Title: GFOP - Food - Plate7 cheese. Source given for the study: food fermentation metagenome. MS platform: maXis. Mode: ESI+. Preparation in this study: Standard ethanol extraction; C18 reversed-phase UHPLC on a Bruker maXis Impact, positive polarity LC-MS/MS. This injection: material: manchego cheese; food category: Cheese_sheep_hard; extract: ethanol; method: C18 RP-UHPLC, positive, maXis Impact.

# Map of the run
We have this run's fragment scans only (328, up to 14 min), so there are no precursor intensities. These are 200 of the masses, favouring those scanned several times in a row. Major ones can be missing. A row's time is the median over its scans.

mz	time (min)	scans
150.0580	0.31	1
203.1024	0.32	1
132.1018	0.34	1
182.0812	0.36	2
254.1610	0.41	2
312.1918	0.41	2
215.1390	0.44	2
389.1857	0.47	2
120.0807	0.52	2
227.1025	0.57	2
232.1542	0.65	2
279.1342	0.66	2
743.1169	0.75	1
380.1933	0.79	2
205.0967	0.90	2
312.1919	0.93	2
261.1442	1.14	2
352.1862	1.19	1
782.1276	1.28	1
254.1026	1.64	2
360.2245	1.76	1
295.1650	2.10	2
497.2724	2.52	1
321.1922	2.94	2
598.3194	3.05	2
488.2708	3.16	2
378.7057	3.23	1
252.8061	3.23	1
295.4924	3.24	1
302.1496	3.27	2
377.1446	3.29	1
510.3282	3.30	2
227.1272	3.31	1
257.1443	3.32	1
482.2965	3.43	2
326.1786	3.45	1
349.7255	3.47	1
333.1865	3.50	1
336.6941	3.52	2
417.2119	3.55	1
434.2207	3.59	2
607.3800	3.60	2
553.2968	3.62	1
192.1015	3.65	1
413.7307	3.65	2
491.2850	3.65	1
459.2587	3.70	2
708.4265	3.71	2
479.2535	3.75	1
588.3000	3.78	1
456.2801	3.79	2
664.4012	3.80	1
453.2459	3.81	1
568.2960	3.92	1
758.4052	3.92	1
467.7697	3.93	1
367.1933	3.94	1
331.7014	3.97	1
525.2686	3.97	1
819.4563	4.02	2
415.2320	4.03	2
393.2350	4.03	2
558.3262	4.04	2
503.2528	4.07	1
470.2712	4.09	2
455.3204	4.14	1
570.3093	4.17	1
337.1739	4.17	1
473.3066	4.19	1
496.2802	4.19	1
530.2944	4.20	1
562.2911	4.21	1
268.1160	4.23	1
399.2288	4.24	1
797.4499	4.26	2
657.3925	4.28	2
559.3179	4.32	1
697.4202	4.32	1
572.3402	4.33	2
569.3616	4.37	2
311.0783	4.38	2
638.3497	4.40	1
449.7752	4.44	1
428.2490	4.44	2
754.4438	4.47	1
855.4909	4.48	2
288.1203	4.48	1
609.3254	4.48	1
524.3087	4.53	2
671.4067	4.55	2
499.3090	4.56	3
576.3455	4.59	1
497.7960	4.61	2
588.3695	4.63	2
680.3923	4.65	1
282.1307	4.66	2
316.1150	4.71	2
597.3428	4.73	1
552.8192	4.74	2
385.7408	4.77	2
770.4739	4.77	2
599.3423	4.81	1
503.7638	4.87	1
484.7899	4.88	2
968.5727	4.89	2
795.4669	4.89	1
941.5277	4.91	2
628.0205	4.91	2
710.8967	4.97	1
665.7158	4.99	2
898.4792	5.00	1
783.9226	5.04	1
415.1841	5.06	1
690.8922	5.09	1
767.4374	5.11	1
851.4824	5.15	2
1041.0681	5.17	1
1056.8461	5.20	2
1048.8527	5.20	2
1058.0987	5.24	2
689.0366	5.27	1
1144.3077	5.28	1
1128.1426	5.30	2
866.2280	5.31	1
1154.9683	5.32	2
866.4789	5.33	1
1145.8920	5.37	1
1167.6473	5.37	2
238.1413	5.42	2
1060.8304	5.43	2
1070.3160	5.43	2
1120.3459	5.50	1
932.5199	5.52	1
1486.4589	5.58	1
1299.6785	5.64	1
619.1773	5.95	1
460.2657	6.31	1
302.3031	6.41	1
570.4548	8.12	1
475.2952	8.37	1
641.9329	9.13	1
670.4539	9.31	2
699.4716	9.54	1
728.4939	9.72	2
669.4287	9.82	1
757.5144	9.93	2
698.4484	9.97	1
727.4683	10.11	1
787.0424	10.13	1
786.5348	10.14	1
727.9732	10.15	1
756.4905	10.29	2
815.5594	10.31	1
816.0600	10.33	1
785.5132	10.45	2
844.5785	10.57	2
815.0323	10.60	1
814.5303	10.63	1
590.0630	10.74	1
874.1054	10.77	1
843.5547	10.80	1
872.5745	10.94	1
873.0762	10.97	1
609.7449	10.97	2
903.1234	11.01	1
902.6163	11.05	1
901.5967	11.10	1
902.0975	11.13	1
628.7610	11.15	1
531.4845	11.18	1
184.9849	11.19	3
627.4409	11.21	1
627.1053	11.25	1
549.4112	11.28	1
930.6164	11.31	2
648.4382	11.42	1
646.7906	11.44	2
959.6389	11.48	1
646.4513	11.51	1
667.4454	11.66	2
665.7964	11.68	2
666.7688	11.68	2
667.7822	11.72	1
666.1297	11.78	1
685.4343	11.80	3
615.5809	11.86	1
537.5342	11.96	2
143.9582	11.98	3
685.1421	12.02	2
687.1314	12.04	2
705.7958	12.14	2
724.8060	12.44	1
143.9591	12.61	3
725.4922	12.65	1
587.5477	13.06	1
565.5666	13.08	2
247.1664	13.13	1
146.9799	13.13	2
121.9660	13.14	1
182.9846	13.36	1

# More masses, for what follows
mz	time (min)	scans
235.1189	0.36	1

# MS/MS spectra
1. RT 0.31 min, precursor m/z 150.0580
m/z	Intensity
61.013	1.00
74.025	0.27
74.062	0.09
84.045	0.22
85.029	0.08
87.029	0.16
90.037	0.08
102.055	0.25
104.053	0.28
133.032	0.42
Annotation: C5H11NO2S, seen as [M+H]+; assigned to Methionine, CSCCC(N)C(=O)O.

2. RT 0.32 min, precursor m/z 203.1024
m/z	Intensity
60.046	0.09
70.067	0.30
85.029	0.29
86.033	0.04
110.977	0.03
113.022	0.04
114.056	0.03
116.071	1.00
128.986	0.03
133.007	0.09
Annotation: Tentatively Ser-Pro, NC(CO)C(=O)N1CCCC1C(=O)O or a related isomer (C8H14N2O4, [M+H]+). The call may need more than this one scan. Estimated probability 0.51.
Assigned peaks: 116.071 C5H10NO2+; 85.029 C4H5O2+

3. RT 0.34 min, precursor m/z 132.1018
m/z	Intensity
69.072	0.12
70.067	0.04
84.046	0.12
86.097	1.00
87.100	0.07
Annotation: Tentatively Leucine, CC(C)CC(N)C(=O)O or a related isomer (C6H13NO2, [M+H]+). Estimated probability 0.52. Class: Carboxylic acids and derivatives. A better scan would help confirm this.
Assigned peaks: 86.097 C5H12N+

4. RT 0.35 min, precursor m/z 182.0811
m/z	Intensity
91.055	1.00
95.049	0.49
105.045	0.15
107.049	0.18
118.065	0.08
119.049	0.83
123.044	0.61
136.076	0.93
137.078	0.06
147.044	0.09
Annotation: Level 2: Tyrosine | C9H11NO3 | [M+H]+ | NC(Cc1ccc(O)cc1)C(=O)O.
Assigned peaks: 147.044 C9H7O2+; 136.076 C8H10NO+ tyrosine immonium; 123.044 C7H7O2+; 119.049 C8H7O+; 118.065 C8H8N+; 107.049 C7H7O+ hydroxybenzyl; 95.049 C6H7O+ from *c1ccc(O)cc1; 91.055 C7H7+ benzyl/tropylium

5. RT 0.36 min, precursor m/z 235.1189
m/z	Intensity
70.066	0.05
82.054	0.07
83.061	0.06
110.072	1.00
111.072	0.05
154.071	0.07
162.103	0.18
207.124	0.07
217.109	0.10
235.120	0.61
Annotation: Cyclo(his-pro), C11H14N4O2, [M+H]+, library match (level 2). SMILES O=C1NC(Cc2cnc[nH]2)C(=O)N2CCCC12 Stereochemistry is not determined.
Assigned peaks: 235.120 C11H15N4O2+ (precursor); 217.109 C11H13N4O+; 207.124 C10H15N4O+; 162.103 C9H12N3+; 110.072 C5H8N3+; 83.061 C4H7N2+; 70.066 C4H8N+

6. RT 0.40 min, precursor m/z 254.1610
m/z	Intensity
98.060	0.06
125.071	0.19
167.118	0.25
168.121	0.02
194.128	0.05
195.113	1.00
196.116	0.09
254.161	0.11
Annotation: Tentatively Verpacamide A, NC(N)=NCCCC1NC(=O)C2CCCN2C1=O or a related isomer (C11H19N5O2, [M+H]+). Estimated probability 0.68.
Assigned peaks: 254.161 C11H20N5O2+ (precursor); 195.113 C10H15N2O2+; 194.128 C10H16N3O+; 167.118 C9H15N2O+; 125.071 C6H9N2O+; 98.060 C5H8NO+

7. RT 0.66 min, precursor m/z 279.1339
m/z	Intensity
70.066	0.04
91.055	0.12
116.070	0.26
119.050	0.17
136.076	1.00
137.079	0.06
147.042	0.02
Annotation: [M+H]+, C14H18N2O4, NC(Cc1ccc(O)cc1)C(=O)N1CCCC1C(=O)O, tyrosyl-proline [level 2].
Assigned peaks: 136.076 C8H10NO+ tyrosine immonium; 119.050 C8H7O+; 116.070 C5H10NO2+ from *N1CCCC1C(=O)O

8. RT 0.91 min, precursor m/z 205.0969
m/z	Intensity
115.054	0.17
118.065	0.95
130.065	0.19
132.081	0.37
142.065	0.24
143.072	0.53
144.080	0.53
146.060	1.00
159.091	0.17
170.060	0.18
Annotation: Neutral formula C11H12N2O2 ([M+H]+); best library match Tryptophan, SMILES O=C(O)C(N)Cc1c[nH]c2ccccc12. Isomers are not excluded.
Assigned peaks: 170.060 C11H8NO+; 159.091 C10H11N2+ tryptophan immonium; 146.060 C9H8NO+; 144.080 C10H10N+; 143.072 C10H9N+•; 142.065 C10H8N+; 132.081 C9H10N+ from *Cc1c[nH]c2ccccc12; 130.065 C9H8N+ indolylmethyl (quinolinium); 118.065 C8H8N+ from *c1c[nH]c2ccccc12; 115.054 C9H7+

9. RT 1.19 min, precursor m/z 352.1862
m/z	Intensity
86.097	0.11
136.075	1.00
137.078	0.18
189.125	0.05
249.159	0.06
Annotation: Tentatively Tyr-Leu-Gly, CC(C)CC(NC(=O)C(N)Cc1ccc(O)cc1)C(=O)NCC(=O)O or a related isomer (C17H25N3O5, [M+H]+). Estimated probability 0.51.
Possible structures for C17H25N3O5 [M+H]+ (probability): Tyr-Leu-Gly, CC(C)CC(NC(=O)C(N)Cc1ccc(O)cc1)C(=O)NCC(=O)O (0.33); Leu-Tyr-Gly, CC(C)CC(N)C(=O)NC(Cc1ccc(O)cc1)C(=O)NCC(=O)O (0.16); Tyr-Gly-Ile, CCC(C)C(NC(=O)CNC(=O)C(N)Cc1ccc(O)cc1)C(=O)O (0.09); Tyr-Ile-Gly, CCC(C)C(NC(=O)C(N)Cc1ccc(O)cc1)C(=O)NCC(=O)O (0.09); Tyr-Gly-Leu, CC(C)CC(NC(=O)CNC(=O)C(N)Cc1ccc(O)cc1)C(=O)O (0.07); not listed (0.26)
Assigned peaks: 249.159 C14H21N2O2+; 136.075 C8H10NO+; 86.097 C5H12N+

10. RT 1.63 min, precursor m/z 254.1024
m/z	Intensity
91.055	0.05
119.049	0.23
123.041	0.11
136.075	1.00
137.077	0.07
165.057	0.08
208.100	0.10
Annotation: [M+H]+ of C12H15NO5; best candidate, uncertain: N-Lactoyl-tyrosine (N-Lac-Tyr), CC(O)C(=O)NC(Cc1ccc(O)cc1)C(=O)O. Estimated probability 0.67.
Possible structures for C12H15NO5 [M+H]+ (probability): N-Lactoyl-tyrosine (N-Lac-Tyr), CC(O)C(=O)NC(Cc1ccc(O)cc1)C(=O)O (0.67); not listed (0.33)
Assigned peaks: 136.075 C8H10NO+; 119.049 C8H7O+; 91.055 C7H7+

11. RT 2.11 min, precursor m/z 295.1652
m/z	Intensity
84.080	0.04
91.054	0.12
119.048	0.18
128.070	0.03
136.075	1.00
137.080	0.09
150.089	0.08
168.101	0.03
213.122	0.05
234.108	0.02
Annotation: Level 3: C15H22N2O4 | [M+H]+ | H-Tyr-Leu-OH or isomer | CC(C)CC(NC(=O)C(N)Cc1ccc(O)cc1)C(=O)O Ambiguous: H-Tyr-Ile-OH (CCC(C)C(NC(=O)C(N)Cc1ccc(O)cc1)C(=O)O) fits too.
Assigned peaks: 136.075 C8H10NO+; 119.048 C8H7O+; 91.054 C7H7+

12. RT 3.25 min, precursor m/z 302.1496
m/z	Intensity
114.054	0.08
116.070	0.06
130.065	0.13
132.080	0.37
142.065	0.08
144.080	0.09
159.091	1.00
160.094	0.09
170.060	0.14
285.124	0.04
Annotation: Tentative: trp-pro (C16H19N3O3, [M+H]+), NC(Cc1c[nH]c2ccccc12)C(=O)N1CCCC1C(=O)O, or a close isomer.
Assigned peaks: 285.124 C16H17N2O3+; 170.060 C11H8NO+; 159.091 C10H11N2+; 144.080 C10H10N+; 132.080 C9H10N+

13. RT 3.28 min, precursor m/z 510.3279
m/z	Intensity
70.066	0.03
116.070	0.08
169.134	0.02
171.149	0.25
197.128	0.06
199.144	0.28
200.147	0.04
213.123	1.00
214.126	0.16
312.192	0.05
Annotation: Likely CC(C)C(N)C(=O)NC(C(=O)NC(C(=O)N1CCCC1C(=O)N1CCCC1C(=O)O)C(C)C)C(C)C or a close isomer (C25H43N5O6, [M+H]+). Estimated probability 0.78.
Assigned peaks: 312.192 C15H26N3O4+; 213.123 C10H17N2O3+; 199.144 C10H19N2O2+; 197.128 C10H17N2O2+; 171.149 C9H19N2O+; 116.070 C5H10NO2+

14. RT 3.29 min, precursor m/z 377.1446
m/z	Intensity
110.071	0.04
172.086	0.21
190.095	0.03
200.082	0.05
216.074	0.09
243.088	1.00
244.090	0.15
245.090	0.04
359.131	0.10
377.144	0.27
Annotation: Formula C17H20N4O6, ion [M+H]+. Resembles Riboflavin (Cc1cc2nc3c(=O)[nH]c(=O)nc-3n(CC(O)C(O)C(O)CO)c2cc1C) but not peak for peak; possibly an isomer.
Assigned peaks: 377.144 C17H21N4O6+ (precursor); 243.088 C12H11N4O2+; 200.082 C11H10N3O+; 172.086 C10H10N3+

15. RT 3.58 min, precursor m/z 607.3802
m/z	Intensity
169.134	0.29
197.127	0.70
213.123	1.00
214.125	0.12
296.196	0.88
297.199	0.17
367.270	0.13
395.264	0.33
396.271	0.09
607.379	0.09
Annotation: Tentatively CC(C)C(NC(=O)C1CCCN1)C(=O)NC(C(=O)NC(C(=O)N1CCCC1C(=O)N1CCCC1C(=O)O)C(C)C)C(C)C or a related isomer (C30H50N6O7, [M+H]+). Estimated probability 0.65.
Assigned peaks: 607.379 C30H51N6O7+ (precursor); 396.271 C17H38N3O7+; 395.264 C20H35N4O4+; 296.196 C15H26N3O3+; 213.123 C10H17N2O3+; 197.127 C10H17N2O2+; 169.134 C9H17N2O+

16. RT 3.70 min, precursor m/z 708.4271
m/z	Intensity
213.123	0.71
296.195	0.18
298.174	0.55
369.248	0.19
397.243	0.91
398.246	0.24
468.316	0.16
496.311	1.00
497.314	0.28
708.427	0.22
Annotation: Likely CC(C)C(NC(=O)C(NC(=O)C1CCCN1C(=O)C(N)C(C)O)C(C)C)C(=O)NC(C(=O)N1CCCC1C(=O)N1CCCC1C(=O)O)C(C)C or a close isomer (C34H57N7O9, [M+H]+). Estimated probability 0.79. Class: Polypeptides.
Assigned peaks: 708.427 C34H58N7O9+ (precursor); 213.123 C10H17N2O3+

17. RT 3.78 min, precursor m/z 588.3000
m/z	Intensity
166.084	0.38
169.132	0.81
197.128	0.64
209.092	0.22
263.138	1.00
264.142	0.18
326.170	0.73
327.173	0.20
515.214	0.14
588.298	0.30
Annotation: Likely CC(C)C(NC(=O)C1CCCN1)C(=O)NC(CCC(=O)O)C(=O)N1CCCC1C(=O)NC(Cc1ccccc1)C(=O)O or a close isomer (C29H41N5O8, [M+H]+). Estimated probability 0.79.
Assigned peaks: 588.298 C29H42N5O8+ (precursor); 515.214 C25H31N4O8+; 326.170 C15H24N3O5+; 263.138 C14H19N2O3+; 209.092 C10H13N2O3+; 197.128 C10H17N2O2+

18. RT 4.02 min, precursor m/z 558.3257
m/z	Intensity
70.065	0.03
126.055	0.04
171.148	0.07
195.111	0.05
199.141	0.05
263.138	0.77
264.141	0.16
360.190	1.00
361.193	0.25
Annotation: Likely CC(C)C(N)C(=O)NC(C(=O)N1CCCC1C(=O)N1CCCC1C(=O)NC(Cc1ccccc1)C(=O)O)C(C)C or a close isomer (C29H43N5O6, [M+H]+). Estimated probability 0.79. Class: Polypeptides.
Assigned peaks: 360.190 C19H26N3O4+; 263.138 C14H19N2O3+; 126.055 C6H8NO2+

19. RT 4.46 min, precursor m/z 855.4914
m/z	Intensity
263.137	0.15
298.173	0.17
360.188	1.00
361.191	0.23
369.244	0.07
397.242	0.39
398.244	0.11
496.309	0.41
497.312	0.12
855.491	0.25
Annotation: Tentatively CC(C)C(NC(=O)C(NC(=O)C1CCCN1C(=O)C(N)C(C)O)C(C)C)C(=O)NC(C(=O)N1CCCC1C(=O)N1CCCC1C(=O)NC(Cc1ccccc1)C(=O)O)C(C)C or a related isomer (C43H66N8O10, [M+H]+). Estimated probability 0.60.
Assigned peaks: 855.491 C43H67N8O10+ (precursor); 369.244 C13H33N6O6+; 360.188 C14H26N5O6+; 298.173 C9H24N5O6+; 263.137 C10H15N8O+

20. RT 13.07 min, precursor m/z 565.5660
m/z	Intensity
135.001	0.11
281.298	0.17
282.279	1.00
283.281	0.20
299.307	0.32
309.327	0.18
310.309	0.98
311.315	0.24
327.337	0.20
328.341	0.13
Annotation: Tentatively N-[2-(hexadecanoylamino)ethyl]octadecanamide, CCCCCCCCCCCCCCCCCC(=O)NCCNC(=O)CCCCCCCCCCCCCCC or a related isomer (C36H72N2O2, [M+H]+). A better scan would help confirm this. Estimated probability 0.59.
Assigned peaks: 327.337 C20H43N2O+; 310.309 C20H40NO+; 309.327 C20H41N2+; 299.307 C18H39N2O+; 282.279 C18H36NO+

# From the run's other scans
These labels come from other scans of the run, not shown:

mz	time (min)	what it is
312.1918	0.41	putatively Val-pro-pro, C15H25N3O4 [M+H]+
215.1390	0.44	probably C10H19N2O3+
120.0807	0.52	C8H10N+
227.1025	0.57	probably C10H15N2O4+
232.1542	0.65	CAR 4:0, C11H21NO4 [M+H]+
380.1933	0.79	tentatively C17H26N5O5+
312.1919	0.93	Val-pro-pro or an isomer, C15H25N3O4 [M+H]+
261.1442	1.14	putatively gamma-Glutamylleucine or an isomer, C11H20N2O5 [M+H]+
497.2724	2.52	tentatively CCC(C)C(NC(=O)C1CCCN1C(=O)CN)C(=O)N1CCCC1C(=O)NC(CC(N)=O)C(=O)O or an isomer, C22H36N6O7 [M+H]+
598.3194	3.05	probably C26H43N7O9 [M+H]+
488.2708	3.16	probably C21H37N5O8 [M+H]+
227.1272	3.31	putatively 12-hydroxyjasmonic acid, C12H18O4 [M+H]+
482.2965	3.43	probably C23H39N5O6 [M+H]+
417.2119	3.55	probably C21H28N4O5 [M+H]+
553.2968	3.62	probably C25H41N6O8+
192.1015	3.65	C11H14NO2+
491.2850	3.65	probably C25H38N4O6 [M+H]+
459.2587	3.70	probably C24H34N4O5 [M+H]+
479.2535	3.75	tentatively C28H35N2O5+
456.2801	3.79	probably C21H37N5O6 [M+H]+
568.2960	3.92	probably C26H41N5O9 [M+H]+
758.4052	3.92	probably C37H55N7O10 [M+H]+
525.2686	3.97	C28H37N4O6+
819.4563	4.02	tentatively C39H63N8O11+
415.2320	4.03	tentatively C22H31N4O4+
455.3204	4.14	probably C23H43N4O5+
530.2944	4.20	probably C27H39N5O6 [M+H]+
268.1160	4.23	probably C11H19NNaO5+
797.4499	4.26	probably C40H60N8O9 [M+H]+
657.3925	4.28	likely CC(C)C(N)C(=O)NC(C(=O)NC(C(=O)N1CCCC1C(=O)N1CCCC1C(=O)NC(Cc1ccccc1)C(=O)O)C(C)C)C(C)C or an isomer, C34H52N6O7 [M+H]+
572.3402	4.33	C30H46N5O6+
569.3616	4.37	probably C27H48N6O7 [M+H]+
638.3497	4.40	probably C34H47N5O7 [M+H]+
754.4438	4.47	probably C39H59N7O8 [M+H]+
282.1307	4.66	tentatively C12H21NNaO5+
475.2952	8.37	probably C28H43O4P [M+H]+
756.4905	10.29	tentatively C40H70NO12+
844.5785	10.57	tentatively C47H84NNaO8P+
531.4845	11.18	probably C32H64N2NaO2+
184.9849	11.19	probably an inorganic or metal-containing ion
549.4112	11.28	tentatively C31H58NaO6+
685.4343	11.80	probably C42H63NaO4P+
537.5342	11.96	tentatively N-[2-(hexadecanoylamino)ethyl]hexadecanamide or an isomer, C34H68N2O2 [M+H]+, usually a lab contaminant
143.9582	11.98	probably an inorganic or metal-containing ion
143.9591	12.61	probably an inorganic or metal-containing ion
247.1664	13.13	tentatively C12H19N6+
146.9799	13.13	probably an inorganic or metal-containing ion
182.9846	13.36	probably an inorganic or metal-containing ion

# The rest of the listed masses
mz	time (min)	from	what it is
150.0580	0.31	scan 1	likely Methionine, C5H11NO2S [M+H]+
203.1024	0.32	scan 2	tentatively Ser-Pro or an isomer, C8H14N2O4 [M+H]+
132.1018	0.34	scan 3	tentatively Leucine or an isomer, C6H13NO2 [M+H]+
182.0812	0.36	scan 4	putatively Tyrosine, C9H11NO3 [M+H]+
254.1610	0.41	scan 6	tentatively Verpacamide A or an isomer, C11H19N5O2 [M+H]+
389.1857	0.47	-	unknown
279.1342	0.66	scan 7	putatively tyrosyl-proline, C14H18N2O4 [M+H]+
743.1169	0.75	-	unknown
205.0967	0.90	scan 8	putatively Tryptophan, C11H12N2O2 [M+H]+
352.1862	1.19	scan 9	tentatively Tyr-Leu-Gly or an isomer, C17H25N3O5 [M+H]+
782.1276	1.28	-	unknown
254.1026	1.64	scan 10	tentatively N-Lactoyl-tyrosine (N-Lac-Tyr), C12H15NO5 [M+H]+
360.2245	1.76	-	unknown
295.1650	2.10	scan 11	tentatively H-Tyr-Leu-OH or an isomer, C15H22N2O4 [M+H]+
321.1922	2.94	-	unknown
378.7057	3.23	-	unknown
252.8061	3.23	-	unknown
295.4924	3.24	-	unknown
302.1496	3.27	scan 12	tentatively trp-pro or an isomer, C16H19N3O3 [M+H]+
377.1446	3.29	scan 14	tentatively Riboflavin or an isomer, C17H20N4O6 [M+H]+
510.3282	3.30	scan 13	likely CC(C)C(N)C(=O)NC(C(=O)NC(C(=O)N1CCCC1C(=O)N1CCCC1C(=O)O)C(C)C)C(C)C or an isomer, C25H43N5O6 [M+H]+
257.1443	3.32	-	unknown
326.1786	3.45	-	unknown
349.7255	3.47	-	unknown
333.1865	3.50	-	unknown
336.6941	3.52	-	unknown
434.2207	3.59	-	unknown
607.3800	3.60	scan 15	tentatively CC(C)C(NC(=O)C1CCCN1)C(=O)NC(C(=O)NC(C(=O)N1CCCC1C(=O)N1CCCC1C(=O)O)C(C)C)C(C)C or an isomer, C30H50N6O7 [M+H]+
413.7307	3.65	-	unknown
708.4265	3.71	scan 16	likely CC(C)C(NC(=O)C(NC(=O)C1CCCN1C(=O)C(N)C(C)O)C(C)C)C(=O)NC(C(=O)N1CCCC1C(=O)N1CCCC1C(=O)O)C(C)C or an isomer, C34H57N7O9 [M+H]+
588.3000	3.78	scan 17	likely CC(C)C(NC(=O)C1CCCN1)C(=O)NC(CCC(=O)O)C(=O)N1CCCC1C(=O)NC(Cc1ccccc1)C(=O)O or an isomer, C29H41N5O8 [M+H]+
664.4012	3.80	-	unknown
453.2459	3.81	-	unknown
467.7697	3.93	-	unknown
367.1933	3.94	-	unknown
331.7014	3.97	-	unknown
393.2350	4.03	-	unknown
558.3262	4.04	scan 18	likely CC(C)C(N)C(=O)NC(C(=O)N1CCCC1C(=O)N1CCCC1C(=O)NC(Cc1ccccc1)C(=O)O)C(C)C or an isomer, C29H43N5O6 [M+H]+
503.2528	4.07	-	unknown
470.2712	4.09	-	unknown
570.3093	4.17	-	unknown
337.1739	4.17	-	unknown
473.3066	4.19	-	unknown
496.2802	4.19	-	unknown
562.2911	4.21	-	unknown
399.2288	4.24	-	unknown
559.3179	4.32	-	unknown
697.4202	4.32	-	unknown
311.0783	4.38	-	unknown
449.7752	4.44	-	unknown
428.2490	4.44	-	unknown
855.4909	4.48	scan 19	tentatively CC(C)C(NC(=O)C(NC(=O)C1CCCN1C(=O)C(N)C(C)O)C(C)C)C(=O)NC(C(=O)N1CCCC1C(=O)N1CCCC1C(=O)NC(Cc1ccccc1)C(=O)O)C(C)C or an isomer, C43H66N8O10 [M+H]+
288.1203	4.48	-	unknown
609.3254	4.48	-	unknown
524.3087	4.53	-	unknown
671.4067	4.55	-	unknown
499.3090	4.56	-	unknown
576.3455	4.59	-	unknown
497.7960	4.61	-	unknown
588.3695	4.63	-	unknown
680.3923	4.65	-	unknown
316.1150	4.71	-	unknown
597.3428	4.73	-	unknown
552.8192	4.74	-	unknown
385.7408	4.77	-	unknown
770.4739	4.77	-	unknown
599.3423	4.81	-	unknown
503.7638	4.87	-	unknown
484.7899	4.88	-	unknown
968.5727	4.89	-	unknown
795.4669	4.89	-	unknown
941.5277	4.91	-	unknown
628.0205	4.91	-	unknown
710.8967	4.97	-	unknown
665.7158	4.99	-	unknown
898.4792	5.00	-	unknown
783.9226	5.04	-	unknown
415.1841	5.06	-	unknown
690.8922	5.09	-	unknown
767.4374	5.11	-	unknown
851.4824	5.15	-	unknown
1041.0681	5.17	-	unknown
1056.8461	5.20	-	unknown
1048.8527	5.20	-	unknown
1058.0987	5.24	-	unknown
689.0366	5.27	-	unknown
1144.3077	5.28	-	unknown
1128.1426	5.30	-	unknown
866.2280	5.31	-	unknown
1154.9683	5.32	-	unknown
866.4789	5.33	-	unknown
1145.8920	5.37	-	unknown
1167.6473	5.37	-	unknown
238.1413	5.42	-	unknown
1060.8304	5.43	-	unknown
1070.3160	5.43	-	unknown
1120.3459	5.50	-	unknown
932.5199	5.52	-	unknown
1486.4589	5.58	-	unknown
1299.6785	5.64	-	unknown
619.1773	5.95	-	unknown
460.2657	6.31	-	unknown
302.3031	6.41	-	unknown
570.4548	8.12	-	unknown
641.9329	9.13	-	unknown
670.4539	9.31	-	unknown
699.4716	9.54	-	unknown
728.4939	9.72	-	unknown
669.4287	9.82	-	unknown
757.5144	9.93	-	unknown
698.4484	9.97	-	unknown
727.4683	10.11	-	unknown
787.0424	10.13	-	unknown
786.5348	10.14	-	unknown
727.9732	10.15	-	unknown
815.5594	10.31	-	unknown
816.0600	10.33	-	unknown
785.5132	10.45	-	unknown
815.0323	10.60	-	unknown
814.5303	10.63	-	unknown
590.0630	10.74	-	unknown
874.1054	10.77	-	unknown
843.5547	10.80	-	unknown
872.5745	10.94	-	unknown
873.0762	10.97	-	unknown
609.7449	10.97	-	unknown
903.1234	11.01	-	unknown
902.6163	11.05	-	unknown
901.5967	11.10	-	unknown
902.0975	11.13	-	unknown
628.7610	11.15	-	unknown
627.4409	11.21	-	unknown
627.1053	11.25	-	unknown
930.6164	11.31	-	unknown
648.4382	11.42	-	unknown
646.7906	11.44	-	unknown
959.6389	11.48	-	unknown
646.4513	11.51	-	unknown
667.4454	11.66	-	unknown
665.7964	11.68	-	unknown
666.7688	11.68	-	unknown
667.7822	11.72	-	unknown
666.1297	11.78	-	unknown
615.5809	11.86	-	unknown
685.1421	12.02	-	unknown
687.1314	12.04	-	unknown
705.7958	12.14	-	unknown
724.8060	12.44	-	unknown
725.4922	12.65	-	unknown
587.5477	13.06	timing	probably [M+Na]+ of the molecule that gives 565.5666 (tentatively N-[2-(hexadecanoylamino)ethyl]octadecanamide or an isomer), usually a lab contaminant
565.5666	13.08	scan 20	tentatively N-[2-(hexadecanoylamino)ethyl]octadecanamide or an isomer, C36H72N2O2 [M+H]+, usually a lab contaminant
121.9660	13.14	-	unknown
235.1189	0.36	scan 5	putatively Cyclo(his-pro), C11H14N4O2 [M+H]+

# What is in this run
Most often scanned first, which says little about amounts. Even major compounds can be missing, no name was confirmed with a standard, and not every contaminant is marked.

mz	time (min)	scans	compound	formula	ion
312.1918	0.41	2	putatively Val-pro-pro	C15H25N3O4	[M+H]+
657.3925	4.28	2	likely CC(C)C(N)C(=O)NC(C(=O)NC(C(=O)N1CCCC1C(=O)N1CCCC1C(=O)NC(Cc1ccccc1)C(=O)O)C(C)C)C(C)C or an isomer	C34H52N6O7	[M+H]+
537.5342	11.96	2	tentatively N-[2-(hexadecanoylamino)ethyl]hexadecanamide or an isomer, usually a lab contaminant	C34H68N2O2	[M+H]+
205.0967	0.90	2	putatively Tryptophan	C11H12N2O2	[M+H]+
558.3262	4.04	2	likely CC(C)C(N)C(=O)NC(C(=O)N1CCCC1C(=O)N1CCCC1C(=O)NC(Cc1ccccc1)C(=O)O)C(C)C or an isomer	C29H43N5O6	[M+H]+
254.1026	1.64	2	tentatively N-Lactoyl-tyrosine (N-Lac-Tyr)	C12H15NO5	[M+H]+
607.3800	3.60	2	tentatively CC(C)C(NC(=O)C1CCCN1)C(=O)NC(C(=O)NC(C(=O)N1CCCC1C(=O)N1CCCC1C(=O)O)C(C)C)C(C)C or an isomer	C30H50N6O7	[M+H]+
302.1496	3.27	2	tentatively trp-pro or an isomer	C16H19N3O3	[M+H]+
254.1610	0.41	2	tentatively Verpacamide A or an isomer	C11H19N5O2	[M+H]+
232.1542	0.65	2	CAR 4:0	C11H21NO4	[M+H]+
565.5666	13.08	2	tentatively N-[2-(hexadecanoylamino)ethyl]octadecanamide or an isomer, usually a lab contaminant	C36H72N2O2	[M+H]+
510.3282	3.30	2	likely CC(C)C(N)C(=O)NC(C(=O)NC(C(=O)N1CCCC1C(=O)N1CCCC1C(=O)O)C(C)C)C(C)C or an isomer	C25H43N5O6	[M+H]+
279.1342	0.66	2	putatively tyrosyl-proline	C14H18N2O4	[M+H]+
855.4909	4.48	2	tentatively CC(C)C(NC(=O)C(NC(=O)C1CCCN1C(=O)C(N)C(C)O)C(C)C)C(=O)NC(C(=O)N1CCCC1C(=O)N1CCCC1C(=O)NC(Cc1ccccc1)C(=O)O)C(C)C or an isomer	C43H66N8O10	[M+H]+
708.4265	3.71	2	likely CC(C)C(NC(=O)C(NC(=O)C1CCCN1C(=O)C(N)C(C)O)C(C)C)C(=O)NC(C(=O)N1CCCC1C(=O)N1CCCC1C(=O)O)C(C)C or an isomer	C34H57N7O9	[M+H]+
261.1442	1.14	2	putatively gamma-Glutamylleucine or an isomer	C11H20N2O5	[M+H]+
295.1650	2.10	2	tentatively H-Tyr-Leu-OH or an isomer	C15H22N2O4	[M+H]+
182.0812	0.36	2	putatively Tyrosine	C9H11NO3	[M+H]+
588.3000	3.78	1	likely CC(C)C(NC(=O)C1CCCN1)C(=O)NC(CCC(=O)O)C(=O)N1CCCC1C(=O)NC(Cc1ccccc1)C(=O)O or an isomer	C29H41N5O8	[M+H]+
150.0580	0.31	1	likely Methionine	C5H11NO2S	[M+H]+
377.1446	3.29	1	tentatively Riboflavin or an isomer	C17H20N4O6	[M+H]+
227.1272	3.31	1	putatively 12-hydroxyjasmonic acid	C12H18O4	[M+H]+
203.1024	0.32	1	tentatively Ser-Pro or an isomer	C8H14N2O4	[M+H]+
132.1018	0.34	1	tentatively Leucine or an isomer	C6H13NO2	[M+H]+
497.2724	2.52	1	tentatively CCC(C)C(NC(=O)C1CCCN1C(=O)CN)C(=O)N1CCCC1C(=O)NC(CC(N)=O)C(=O)O or an isomer	C22H36N6O7	[M+H]+
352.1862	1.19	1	tentatively Tyr-Leu-Gly or an isomer	C17H25N3O5	[M+H]+
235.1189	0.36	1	putatively Cyclo(his-pro)	C11H14N4O2	[M+H]+